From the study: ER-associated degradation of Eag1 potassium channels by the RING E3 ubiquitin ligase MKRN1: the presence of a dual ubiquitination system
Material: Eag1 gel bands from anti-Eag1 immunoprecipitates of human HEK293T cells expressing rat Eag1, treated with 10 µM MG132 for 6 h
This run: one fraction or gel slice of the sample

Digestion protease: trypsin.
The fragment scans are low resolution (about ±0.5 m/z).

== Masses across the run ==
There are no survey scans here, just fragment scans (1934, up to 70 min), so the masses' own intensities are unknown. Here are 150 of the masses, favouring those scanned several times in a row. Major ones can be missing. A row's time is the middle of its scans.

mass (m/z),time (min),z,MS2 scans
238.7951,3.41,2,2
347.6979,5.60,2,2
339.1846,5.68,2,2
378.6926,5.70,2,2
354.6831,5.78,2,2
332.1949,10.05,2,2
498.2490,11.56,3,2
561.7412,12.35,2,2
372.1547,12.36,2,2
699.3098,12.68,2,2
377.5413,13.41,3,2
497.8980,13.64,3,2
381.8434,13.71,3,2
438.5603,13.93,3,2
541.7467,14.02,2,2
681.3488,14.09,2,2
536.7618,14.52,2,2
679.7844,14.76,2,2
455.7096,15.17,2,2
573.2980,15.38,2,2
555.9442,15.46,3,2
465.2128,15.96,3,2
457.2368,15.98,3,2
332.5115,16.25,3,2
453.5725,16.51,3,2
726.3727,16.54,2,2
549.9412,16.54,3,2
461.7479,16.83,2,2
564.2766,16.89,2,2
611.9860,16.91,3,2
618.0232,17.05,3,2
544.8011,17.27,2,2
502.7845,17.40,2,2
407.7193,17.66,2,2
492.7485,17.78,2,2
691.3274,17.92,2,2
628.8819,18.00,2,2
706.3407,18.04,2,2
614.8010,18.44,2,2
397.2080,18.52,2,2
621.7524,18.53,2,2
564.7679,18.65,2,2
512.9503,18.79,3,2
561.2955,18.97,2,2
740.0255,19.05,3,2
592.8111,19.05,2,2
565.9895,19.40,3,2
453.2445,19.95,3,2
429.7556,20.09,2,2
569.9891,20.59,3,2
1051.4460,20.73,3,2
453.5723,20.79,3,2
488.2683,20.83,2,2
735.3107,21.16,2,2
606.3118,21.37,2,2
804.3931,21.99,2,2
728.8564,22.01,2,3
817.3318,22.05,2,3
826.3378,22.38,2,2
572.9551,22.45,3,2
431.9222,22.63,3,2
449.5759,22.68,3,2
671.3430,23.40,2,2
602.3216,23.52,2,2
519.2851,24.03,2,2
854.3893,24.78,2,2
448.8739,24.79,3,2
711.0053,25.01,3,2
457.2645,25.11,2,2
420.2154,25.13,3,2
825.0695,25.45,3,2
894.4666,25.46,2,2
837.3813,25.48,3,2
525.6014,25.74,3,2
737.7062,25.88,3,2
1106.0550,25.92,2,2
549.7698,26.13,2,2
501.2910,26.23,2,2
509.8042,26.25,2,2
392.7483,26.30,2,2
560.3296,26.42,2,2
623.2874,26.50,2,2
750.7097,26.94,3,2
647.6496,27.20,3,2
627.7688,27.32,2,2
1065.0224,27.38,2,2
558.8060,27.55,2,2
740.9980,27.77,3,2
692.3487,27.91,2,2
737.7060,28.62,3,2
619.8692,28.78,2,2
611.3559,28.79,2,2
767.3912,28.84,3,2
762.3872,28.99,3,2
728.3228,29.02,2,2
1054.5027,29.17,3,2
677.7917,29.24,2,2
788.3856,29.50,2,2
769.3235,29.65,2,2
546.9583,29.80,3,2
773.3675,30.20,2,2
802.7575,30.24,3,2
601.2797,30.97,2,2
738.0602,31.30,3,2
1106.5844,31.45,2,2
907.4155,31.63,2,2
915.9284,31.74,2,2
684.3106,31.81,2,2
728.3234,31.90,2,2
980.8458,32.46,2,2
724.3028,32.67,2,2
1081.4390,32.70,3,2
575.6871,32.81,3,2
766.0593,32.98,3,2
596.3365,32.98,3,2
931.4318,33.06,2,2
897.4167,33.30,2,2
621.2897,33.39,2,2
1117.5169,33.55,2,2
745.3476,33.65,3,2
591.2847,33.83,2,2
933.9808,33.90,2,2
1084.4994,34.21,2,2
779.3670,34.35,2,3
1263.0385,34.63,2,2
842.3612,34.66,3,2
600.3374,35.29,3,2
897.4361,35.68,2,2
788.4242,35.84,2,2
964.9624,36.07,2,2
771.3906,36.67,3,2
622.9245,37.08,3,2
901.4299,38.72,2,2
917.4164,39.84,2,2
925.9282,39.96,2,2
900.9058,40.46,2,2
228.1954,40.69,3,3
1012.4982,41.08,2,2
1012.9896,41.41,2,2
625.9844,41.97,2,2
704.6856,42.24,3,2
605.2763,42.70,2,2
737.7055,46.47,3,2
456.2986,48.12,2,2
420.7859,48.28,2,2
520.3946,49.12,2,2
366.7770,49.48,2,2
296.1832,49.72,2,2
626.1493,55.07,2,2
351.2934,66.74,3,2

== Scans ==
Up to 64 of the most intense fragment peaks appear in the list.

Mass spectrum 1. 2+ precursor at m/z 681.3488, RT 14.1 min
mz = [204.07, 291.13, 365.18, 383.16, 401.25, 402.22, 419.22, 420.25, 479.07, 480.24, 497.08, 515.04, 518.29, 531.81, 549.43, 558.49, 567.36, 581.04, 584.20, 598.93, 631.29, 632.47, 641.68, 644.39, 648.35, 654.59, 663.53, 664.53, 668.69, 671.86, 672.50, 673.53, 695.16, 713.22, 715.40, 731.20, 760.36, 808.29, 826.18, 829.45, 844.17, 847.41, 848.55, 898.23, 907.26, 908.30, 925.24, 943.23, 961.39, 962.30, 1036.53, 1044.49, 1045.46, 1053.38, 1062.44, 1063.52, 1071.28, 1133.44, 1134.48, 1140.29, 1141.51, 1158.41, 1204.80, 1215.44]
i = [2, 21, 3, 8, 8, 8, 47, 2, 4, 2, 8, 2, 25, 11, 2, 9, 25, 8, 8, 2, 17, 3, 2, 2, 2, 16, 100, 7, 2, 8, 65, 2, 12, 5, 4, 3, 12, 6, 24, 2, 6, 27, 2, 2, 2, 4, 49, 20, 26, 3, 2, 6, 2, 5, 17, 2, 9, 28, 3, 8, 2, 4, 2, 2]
Sequence: EVATNSELVQSGK, 99%
Annotation: 204.07 y2 | 291.13 y3 | 383.16 b4-H2O | 402.22 y4-NH3 | 419.22 y4 | 420.25 y4 13C | 497.08 b5-H2O | 515.04 b5 | 518.29 y5 | 531.81 y10²⁺ | 567.36 y11²⁺ | 584.20 b6-H2O | 631.29 y6 | 632.47 y6 13C | 672.50 p-H2O²⁺ | 713.22 b7-H2O | 731.20 b7 | 760.36 y7 | 829.45 y8-H2O | 847.41 y8 | 848.55 y8 13C | 961.39 y9 | 962.30 y9 13C | 1044.49 y10-H2O | 1053.38 b10-H2O | 1062.44 y10 | 1063.52 y10 13C | 1133.44 y11 | 1134.48 y11 13C | 1158.41 b11 | 1215.44 b12

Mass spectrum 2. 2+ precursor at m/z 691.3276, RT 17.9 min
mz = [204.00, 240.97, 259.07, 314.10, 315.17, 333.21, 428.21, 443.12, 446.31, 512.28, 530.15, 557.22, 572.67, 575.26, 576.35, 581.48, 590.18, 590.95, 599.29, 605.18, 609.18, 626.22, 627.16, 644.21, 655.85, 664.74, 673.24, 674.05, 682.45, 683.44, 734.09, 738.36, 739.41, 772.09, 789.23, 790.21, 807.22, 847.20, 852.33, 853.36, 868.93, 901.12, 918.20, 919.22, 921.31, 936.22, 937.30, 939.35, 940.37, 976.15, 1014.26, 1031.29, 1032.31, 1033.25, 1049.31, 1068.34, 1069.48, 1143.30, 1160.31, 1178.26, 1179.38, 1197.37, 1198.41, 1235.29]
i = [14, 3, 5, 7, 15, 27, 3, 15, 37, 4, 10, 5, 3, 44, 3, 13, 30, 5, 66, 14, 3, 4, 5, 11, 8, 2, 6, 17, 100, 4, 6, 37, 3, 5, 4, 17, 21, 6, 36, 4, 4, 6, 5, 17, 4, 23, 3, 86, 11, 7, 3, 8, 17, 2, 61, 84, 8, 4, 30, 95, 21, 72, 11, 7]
Sequence: ALEESNYELEGK, 99%
Annotation: 204.00 y2 | 314.10 b3 | 315.17 y3-H2O | 333.21 y3 | 428.21 y4-H2O | 443.12 b4 | 446.31 y4 | 512.28 b5-H2O | 530.15 b5 | 557.22 y5-H2O | 575.26 y5 | 576.35 y5 13C | 590.18 y10-H2O²⁺ | 599.29 y10²⁺ | 626.22 b6-H2O | 627.16 b6-NH3 | 644.21 b6 | 655.85 y11²⁺ | 682.45 p-H2O²⁺ | 738.36 y6 | 739.41 y6 13C | 789.23 b7-H2O | 790.21 b7-NH3 | 807.22 b7 | 852.33 y7 | 853.36 y7 13C | 918.20 b8-H2O | 919.22 b8-NH3 | 921.31 y8-H2O | 936.22 b8 | 937.30 b8 13C | 939.35 y8 | 940.37 y8 13C | 1031.29 b9-H2O | 1032.31 b9-NH3 | 1033.25 b9-NH3 13C | 1049.31 b9 | 1068.34 y9 | 1069.48 y9 13C | 1160.31 b10-H2O | 1178.26 b10 | 1179.38 b10 13C | 1197.37 y10 | 1198.41 y10 13C | 1235.29 b11

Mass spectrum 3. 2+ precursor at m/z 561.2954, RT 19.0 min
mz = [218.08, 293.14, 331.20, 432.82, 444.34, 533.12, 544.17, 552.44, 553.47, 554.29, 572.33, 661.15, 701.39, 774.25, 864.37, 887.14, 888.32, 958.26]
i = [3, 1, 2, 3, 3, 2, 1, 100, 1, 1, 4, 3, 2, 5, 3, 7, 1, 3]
Sequence: QEYEQLIAK, 99%
Annotation: 218.08 y2 | 331.20 y3 | 432.82 y7²⁺ | 444.34 y4 | 533.12 b4-NH3 | 552.44 p-H2O²⁺ | 572.33 y5 | 661.15 b5-NH3 | 701.39 y6 | 774.25 b6-NH3 | 864.37 y7

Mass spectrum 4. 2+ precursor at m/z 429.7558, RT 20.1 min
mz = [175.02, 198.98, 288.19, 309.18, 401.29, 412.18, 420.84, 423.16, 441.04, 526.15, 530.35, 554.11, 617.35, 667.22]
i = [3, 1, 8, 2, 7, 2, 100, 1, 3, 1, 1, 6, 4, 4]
Sequence: QLSEILR, 99%
Annotation: 175.02 y1 | 288.19 y2 | 309.18 y5²⁺ | 401.29 y3 | 420.84 p-H2O²⁺ | 441.04 b4-NH3 | 530.35 y4 | 617.35 y5 | 667.22 b6-NH3

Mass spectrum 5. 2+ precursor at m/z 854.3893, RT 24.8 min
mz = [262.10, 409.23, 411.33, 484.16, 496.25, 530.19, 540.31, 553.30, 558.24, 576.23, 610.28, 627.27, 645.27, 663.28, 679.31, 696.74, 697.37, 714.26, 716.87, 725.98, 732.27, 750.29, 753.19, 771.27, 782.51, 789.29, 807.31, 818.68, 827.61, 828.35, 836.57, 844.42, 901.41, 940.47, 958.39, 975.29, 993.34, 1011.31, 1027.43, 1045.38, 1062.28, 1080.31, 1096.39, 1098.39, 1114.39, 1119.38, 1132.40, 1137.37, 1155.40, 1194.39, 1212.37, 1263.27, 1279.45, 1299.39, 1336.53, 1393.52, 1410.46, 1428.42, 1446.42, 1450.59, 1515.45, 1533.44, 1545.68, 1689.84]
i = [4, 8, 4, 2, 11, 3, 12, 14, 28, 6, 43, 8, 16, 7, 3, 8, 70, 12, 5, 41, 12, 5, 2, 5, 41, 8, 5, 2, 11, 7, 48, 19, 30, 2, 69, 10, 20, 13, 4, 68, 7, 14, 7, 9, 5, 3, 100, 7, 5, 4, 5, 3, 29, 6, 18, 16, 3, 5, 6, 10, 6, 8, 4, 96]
Sequence: GSLGGGFSSGGFSGGSFSR, 99%
Annotation: 262.10 y2 | 409.23 y3 | 411.33 b6-H2O | 496.25 y4 | 553.30 y5 | 558.24 b7-H2O | 576.23 b7 | 610.28 y6 | 645.27 b8-H2O | 663.28 b8 | 679.31 y7-H2O | 697.37 y7 | 716.87 y16-H2O²⁺ | 725.98 y16²⁺ | 732.27 b9-H2O | 750.29 b9 | 782.51 y17²⁺ | 789.29 b10-H2O | 807.31 b10 | 844.42 y8 | 901.41 y9 | 940.47 y10-H2O | 958.39 y10 | 993.34 b12-H2O | 1011.31 b12 | 1027.43 y11-H2O | 1045.38 y11 | 1080.31 b13-H2O | 1098.39 b13 | 1114.39 y12-H2O | 1132.40 y12 | 1137.37 b14-H2O | 1155.40 b14 | 1194.39 b15-H2O | 1212.37 b15 | 1279.45 y13 | 1299.39 b16 | 1336.53 y14 | 1393.52 y15 | 1428.42 b17-H2O | 1446.42 b17 | 1450.59 y16 | 1515.45 b18-H2O | 1533.44 b18 | 1545.68 y17-H2O

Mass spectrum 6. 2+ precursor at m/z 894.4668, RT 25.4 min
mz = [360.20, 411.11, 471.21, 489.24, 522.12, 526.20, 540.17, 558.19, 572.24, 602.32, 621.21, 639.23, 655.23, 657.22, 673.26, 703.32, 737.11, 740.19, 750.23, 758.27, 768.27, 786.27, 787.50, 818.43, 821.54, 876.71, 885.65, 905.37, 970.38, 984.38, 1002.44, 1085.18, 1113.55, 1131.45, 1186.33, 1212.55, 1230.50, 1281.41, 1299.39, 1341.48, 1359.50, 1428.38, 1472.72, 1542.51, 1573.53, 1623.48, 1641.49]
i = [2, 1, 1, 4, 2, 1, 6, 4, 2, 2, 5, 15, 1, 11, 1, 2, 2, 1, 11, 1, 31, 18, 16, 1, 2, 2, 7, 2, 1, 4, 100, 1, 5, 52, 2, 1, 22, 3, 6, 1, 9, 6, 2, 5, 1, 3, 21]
Sequence: TITLEVEPSDTIENVK, 99%
Annotation: 360.20 y3 | 489.24 y4 | 540.17 b5-H2O | 558.19 b5 | 639.23 b6-H2O | 657.22 b6 | 703.32 y6 | 737.11 y13²⁺ | 768.27 b7-H2O | 786.27 b7 | 970.38 b9 | 984.38 y9-H2O | 1002.44 y9 | 1113.55 y10-H2O | 1131.45 y10 | 1230.50 y11 | 1281.41 b12-H2O | 1299.39 b12 | 1359.50 y12 | 1428.38 b13 | 1542.51 b14 | 1623.48 b15-H2O | 1641.49 b15

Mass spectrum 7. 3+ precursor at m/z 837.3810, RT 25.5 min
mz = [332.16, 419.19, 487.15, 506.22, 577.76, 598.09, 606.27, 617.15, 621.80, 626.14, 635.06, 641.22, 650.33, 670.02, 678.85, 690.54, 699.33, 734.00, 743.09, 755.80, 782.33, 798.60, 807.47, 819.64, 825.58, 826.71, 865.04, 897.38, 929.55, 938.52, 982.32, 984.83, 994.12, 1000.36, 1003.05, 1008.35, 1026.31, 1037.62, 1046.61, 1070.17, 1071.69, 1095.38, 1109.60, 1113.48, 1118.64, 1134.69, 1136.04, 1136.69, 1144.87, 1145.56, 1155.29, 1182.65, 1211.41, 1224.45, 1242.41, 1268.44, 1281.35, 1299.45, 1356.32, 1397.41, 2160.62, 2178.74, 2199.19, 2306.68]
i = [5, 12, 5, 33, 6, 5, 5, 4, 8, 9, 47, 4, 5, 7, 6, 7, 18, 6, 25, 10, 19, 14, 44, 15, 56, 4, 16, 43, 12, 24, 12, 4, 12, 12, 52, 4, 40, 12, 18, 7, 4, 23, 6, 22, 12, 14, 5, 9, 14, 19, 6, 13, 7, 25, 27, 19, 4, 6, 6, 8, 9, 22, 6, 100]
Sequence: EIETYHNLLEGGQEDFESSGAGK, 99%
Annotation: 332.16 y4 | 419.19 y5 | 506.22 y6 | 577.76 y11²⁺ | 606.27 y12²⁺ | 617.15 y7-H2O | 621.80 b10²⁺ | 635.06 y7 or y13²⁺ | 641.22 b11-H2O²⁺ | 650.33 b11²⁺ | 678.85 b12²⁺ | 699.33 y14²⁺ | 734.00 b13-H2O²⁺ | 743.09 b13²⁺ | 755.80 y15²⁺ | 782.33 y8 | 807.47 b14²⁺ | 865.04 b15²⁺ | 897.38 y9 | 929.55 b16-H2O²⁺ or y18-NH3²⁺ | 938.52 b16²⁺ | 982.32 b8-H2O | 994.12 b17-H2O²⁺ | 1000.36 b8 | 1003.05 b17²⁺ | 1008.35 y10-H2O | 1026.31 y10 | 1037.62 b18-H2O²⁺ | 1046.61 b18²⁺ | 1070.17 y20²⁺ | 1095.38 b9-H2O | 1109.60 b20-H2O²⁺ | 1113.48 b9 | 1118.64 b20²⁺ | 1134.69 y21²⁺ | 1144.87 b21-H2O²⁺ | 1182.65 b22²⁺ | 1211.41 y12 | 1224.45 b10-H2O | 1242.41 b10 | 1268.44 y13 | 1299.45 b11 | 1356.32 b12 | 1397.41 y14 | 2178.74 b19 | 2306.68 b21

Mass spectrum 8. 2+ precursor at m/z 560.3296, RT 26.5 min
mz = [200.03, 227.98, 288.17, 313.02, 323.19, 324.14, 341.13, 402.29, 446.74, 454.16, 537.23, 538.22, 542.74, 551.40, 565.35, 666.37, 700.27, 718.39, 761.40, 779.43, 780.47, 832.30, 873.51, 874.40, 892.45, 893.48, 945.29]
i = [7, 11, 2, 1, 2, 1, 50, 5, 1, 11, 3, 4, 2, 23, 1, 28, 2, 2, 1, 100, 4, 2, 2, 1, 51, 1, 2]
Sequence: NLILTYNLR, 99%
Annotation: 200.03 a2 | 227.98 b2 | 288.17 y2 | 323.19 b3-H2O | 341.13 b3 | 402.29 y3 | 454.16 b4 | 537.23 b5-H2O | 538.22 b5-NH3 | 551.40 p-H2O²⁺ | 666.37 y5 | 700.27 b6-H2O | 718.39 b6 | 779.43 y6 | 780.47 y6 13C | 892.45 y7 | 893.48 y7 13C

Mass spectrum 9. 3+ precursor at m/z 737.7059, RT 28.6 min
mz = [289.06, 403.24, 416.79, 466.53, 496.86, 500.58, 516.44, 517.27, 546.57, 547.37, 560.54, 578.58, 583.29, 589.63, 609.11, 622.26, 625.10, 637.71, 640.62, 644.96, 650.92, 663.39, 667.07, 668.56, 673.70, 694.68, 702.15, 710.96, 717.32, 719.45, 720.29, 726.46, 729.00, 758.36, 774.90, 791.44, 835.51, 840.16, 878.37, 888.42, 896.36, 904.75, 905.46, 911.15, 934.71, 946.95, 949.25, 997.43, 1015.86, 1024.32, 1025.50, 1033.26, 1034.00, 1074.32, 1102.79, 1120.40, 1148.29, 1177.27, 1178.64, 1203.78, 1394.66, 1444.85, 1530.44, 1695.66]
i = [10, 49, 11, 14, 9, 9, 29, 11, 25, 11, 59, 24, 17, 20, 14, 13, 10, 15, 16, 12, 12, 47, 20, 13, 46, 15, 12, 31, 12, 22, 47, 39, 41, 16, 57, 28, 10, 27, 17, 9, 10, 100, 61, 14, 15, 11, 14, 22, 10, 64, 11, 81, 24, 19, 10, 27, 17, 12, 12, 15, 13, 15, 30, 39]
Sequence: LGEHNIDVLEGNEQFINAAK, 99%
Annotation: 289.06 y3 | 403.24 y4 | 516.44 y5 | 517.27 y5 13C | 546.57 y10²⁺ | 560.54 b10²⁺ | 589.63 b11²⁺ | 663.39 y6 | 710.96 b13²⁺ | 717.32 y13²⁺ | 791.44 y7 | 878.37 b8 | 888.42 y16²⁺ | 904.75 b16²⁺ | 997.43 b18²⁺ | 1033.26 b19²⁺ | 1120.40 b10 | 1695.66 b15

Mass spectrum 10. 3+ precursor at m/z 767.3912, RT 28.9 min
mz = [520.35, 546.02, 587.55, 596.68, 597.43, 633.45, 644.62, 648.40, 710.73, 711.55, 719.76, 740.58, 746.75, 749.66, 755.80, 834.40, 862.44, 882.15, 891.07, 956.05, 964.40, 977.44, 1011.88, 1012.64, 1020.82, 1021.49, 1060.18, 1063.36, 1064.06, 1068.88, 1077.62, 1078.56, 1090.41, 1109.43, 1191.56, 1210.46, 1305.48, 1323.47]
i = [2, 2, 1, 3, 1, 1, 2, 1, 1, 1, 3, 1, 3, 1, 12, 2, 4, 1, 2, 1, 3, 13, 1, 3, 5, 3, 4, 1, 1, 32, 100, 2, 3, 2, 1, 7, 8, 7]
Sequence: IITHPNFN[Deamidated]GNTLDNDIM[Oxidation]LIK, 65%; or IITHPN[Deamidated]FNGNTLDNDIM[Oxidation]LIK, 10%; or IITHPNFNGN[Deamidated]TLDNDIM[Oxidation]LIK, 10%
Annotation under the best match: 719.76 b13²⁺ | 834.40 b15²⁺ | 862.44 y7 | 891.07 b16²⁺ | 964.40 b17²⁺ | 977.44 y8 | 1020.82 b18²⁺ | 1068.88 b19-H2O²⁺ or b19-NH3²⁺ | 1077.62 b19²⁺ | 1090.41 y9 | 1191.56 y10 | 1210.46 b11 | 1305.48 y11 | 1323.47 b12

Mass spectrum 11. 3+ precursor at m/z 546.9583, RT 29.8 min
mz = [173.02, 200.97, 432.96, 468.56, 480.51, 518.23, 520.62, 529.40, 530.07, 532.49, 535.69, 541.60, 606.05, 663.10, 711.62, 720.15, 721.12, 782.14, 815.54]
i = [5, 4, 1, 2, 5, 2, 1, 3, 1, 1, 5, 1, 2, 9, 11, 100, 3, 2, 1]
Sequence: SLNNQFASFIDKVR, 90%
Annotation: 173.02 a2 | 200.97 b2 | 480.51 y12³⁺ | 529.40 a5 | 606.05 y10²⁺ | 663.10 y11²⁺ | 711.62 y12-NH3²⁺ | 720.15 y12²⁺

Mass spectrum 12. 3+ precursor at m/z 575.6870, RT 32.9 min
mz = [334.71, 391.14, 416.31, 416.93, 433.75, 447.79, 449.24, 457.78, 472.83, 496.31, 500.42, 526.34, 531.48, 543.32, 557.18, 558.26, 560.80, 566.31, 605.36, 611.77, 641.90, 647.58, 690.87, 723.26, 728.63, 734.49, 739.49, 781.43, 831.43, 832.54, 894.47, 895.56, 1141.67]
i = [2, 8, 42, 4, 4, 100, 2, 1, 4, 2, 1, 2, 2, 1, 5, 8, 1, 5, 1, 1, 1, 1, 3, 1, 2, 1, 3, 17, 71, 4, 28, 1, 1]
Sequence: RFPVAPLIPYPLITK, 90%
Annotation: 334.71 b6²⁺ | 391.14 b7²⁺ | 416.31 y7²⁺ | 447.79 b8²⁺ | 472.83 y8²⁺ | 496.31 b9²⁺ | 739.49 b13²⁺ | 781.43 b7 | 831.43 y7 | 832.54 y7 13C | 894.47 b8 | 895.56 b8 13C

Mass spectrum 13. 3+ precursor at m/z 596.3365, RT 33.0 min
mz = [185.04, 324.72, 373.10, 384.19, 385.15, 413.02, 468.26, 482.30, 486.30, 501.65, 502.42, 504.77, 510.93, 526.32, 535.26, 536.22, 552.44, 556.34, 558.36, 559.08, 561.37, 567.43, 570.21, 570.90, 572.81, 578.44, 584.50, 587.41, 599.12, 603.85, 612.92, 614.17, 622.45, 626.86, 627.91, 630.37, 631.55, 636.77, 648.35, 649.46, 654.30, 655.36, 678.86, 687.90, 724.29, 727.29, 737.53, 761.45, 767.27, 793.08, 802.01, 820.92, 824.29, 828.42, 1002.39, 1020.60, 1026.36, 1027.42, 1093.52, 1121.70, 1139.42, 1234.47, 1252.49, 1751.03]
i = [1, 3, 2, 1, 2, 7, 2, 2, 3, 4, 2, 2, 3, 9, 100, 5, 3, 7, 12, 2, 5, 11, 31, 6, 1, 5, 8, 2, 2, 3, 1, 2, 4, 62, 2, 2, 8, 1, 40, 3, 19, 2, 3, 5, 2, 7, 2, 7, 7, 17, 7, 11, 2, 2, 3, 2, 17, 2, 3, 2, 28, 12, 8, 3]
Sequence: LAEVLQLGSDILPQYK, 99%
Annotation: 185.04 b2 | 324.72 y5²⁺ | 482.30 y8²⁺ | 501.65 y9-H2O²⁺ | 510.93 y9²⁺ | 526.32 b5 | 535.26 y4 | 536.22 y4 13C | 558.36 y10-H2O²⁺ | 561.37 b11-H2O²⁺ | 567.43 y10²⁺ | 570.21 b11²⁺ | 622.45 y11-H2O²⁺ | 626.86 b12²⁺ | 631.55 y11²⁺ | 648.35 y5 | 649.46 y5 13C | 654.30 b6 | 655.36 b6 13C | 678.86 y12-H2O²⁺ | 687.90 y12²⁺ | 737.53 y13²⁺ | 761.45 y6 | 767.27 b7 | 793.08 y14-H2O²⁺ | 802.01 y14²⁺ | 820.92 b15²⁺ | 824.29 b8 | 1002.39 y9-H2O | 1020.60 y9 | 1026.36 b10 | 1027.42 b10 13C | 1139.42 b11 | 1234.47 b12-H2O | 1252.49 b12

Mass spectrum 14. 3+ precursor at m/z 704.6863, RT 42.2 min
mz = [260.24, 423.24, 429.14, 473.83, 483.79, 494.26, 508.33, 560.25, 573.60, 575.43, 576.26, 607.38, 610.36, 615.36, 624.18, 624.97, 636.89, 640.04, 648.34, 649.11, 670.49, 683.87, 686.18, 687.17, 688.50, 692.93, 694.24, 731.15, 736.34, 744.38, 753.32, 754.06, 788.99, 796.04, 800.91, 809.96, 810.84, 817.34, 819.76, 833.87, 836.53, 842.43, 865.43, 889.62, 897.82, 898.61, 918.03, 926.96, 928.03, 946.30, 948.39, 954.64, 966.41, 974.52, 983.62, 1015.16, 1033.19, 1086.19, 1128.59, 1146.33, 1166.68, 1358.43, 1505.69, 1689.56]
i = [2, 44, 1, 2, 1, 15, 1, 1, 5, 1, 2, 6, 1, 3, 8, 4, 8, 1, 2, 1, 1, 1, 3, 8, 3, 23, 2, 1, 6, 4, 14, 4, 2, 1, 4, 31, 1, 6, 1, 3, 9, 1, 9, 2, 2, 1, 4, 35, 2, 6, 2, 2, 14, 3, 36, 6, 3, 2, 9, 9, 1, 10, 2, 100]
Sequence: ADLEM[Oxidation]QIESLTEELAYLK, 99%
Annotation: 260.24 y2 | 423.24 y3 | 429.14 b4 | 494.26 y4 | 573.60 b10²⁺ | 607.38 y5 | 615.36 b11-H2O²⁺ | 624.18 b11²⁺ | 648.34 y11²⁺ | 686.18 b6-H2O | 687.17 b6-NH3 | 736.34 y6 | 744.38 b13-H2O²⁺ | 753.32 b13²⁺ | 800.91 b14-H2O²⁺ | 809.96 b14²⁺ | 817.34 b7 | 836.53 b15-H2O²⁺ | 865.43 y7 | 918.03 b16-H2O²⁺ | 926.96 b16²⁺ | 946.30 b8 | 966.41 y8 | 974.52 b17-H2O²⁺ | 983.62 b17²⁺ | 1128.59 b10-H2O | 1146.33 b10 | 1505.69 b13 | 1689.56 b15

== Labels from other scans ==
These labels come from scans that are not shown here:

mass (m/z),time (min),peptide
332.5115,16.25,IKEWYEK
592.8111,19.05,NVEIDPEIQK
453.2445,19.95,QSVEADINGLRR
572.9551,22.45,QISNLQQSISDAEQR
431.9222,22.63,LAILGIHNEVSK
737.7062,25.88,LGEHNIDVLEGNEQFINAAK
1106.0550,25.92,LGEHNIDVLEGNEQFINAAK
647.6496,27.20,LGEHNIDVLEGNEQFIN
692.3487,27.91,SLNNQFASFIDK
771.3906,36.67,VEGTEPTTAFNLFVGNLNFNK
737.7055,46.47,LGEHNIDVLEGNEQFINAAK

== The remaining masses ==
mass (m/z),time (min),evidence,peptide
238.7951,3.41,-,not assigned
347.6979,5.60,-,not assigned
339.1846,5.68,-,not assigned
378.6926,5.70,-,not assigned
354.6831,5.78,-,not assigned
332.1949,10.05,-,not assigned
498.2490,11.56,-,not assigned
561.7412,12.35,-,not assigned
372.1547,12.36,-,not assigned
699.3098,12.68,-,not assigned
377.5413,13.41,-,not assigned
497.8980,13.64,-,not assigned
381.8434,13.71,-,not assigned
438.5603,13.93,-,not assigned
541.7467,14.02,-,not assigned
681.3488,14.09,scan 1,EVATNSELVQSGK
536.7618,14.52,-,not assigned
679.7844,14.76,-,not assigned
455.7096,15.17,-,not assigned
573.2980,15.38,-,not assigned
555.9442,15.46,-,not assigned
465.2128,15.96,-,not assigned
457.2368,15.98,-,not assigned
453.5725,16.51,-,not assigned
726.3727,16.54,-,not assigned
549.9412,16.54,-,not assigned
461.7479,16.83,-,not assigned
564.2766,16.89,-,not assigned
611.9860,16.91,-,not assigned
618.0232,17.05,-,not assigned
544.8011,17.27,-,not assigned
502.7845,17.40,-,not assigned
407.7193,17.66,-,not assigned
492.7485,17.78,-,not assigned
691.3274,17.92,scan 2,ALEESNYELEGK
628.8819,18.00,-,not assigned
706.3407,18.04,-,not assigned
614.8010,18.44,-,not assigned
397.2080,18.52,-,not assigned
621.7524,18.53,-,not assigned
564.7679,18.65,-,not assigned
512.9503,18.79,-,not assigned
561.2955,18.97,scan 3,QEYEQLIAK
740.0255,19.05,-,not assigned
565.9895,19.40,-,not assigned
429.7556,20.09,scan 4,QLSEILR
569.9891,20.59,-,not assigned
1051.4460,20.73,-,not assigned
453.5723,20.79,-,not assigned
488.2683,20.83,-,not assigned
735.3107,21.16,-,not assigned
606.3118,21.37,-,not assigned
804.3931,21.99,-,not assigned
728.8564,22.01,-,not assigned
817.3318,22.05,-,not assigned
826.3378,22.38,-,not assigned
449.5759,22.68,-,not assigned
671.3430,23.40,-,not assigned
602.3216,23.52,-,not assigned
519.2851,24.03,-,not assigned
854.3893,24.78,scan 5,GSLGGGFSSGGFSGGSFSR
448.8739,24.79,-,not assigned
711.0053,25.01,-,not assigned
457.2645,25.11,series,"likely an ethoxylated polymer, in a series with steps of C2H4O"
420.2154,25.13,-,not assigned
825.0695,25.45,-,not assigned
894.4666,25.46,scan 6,TITLEVEPSDTIENVK
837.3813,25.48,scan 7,EIETYHNLLEGGQEDFESSGAGK
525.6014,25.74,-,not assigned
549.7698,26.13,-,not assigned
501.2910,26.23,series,"likely an ethoxylated polymer, in a series with steps of C2H4O"
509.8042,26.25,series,"likely an ethoxylated polymer, in a series with steps of C2H4O"
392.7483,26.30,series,"likely an ethoxylated polymer, in a series with steps of C2H4O"
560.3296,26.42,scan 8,NLILTYNLR
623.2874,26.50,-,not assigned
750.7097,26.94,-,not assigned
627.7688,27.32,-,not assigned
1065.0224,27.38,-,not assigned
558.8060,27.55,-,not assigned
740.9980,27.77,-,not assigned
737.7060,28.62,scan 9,LGEHNIDVLEGNEQFINAAK
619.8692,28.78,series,"likely an ethoxylated polymer, in a series with steps of C2H4O"
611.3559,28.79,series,"likely an ethoxylated polymer, in a series with steps of C2H4O"
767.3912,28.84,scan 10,IITHPNFN[Deamidated]GNTLDNDIM[Oxidation]LIK (site uncertain)
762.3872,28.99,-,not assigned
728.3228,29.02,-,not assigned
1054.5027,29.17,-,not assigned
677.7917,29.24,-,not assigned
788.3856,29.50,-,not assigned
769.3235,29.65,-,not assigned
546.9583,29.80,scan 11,SLNNQFASFIDKVR
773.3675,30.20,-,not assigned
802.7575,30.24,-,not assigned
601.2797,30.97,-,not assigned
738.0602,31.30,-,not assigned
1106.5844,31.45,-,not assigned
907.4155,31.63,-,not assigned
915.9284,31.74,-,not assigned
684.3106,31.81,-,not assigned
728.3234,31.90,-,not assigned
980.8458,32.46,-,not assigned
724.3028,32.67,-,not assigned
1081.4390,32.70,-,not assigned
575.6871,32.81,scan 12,RFPVAPLIPYPLITK
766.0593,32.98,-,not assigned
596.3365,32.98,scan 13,LAEVLQLGSDILPQYK
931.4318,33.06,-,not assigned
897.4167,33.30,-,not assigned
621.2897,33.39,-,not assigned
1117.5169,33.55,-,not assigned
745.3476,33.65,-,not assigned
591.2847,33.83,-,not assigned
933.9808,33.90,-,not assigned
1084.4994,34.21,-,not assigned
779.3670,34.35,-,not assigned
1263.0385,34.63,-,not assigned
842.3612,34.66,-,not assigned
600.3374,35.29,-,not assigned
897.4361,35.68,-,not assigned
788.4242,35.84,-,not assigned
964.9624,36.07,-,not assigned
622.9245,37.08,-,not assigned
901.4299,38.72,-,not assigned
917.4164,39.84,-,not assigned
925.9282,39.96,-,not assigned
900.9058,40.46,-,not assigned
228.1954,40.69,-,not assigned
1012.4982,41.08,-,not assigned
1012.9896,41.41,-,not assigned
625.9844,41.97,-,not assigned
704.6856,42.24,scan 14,ADLEM[Oxidation]QIESLTEELAYLK
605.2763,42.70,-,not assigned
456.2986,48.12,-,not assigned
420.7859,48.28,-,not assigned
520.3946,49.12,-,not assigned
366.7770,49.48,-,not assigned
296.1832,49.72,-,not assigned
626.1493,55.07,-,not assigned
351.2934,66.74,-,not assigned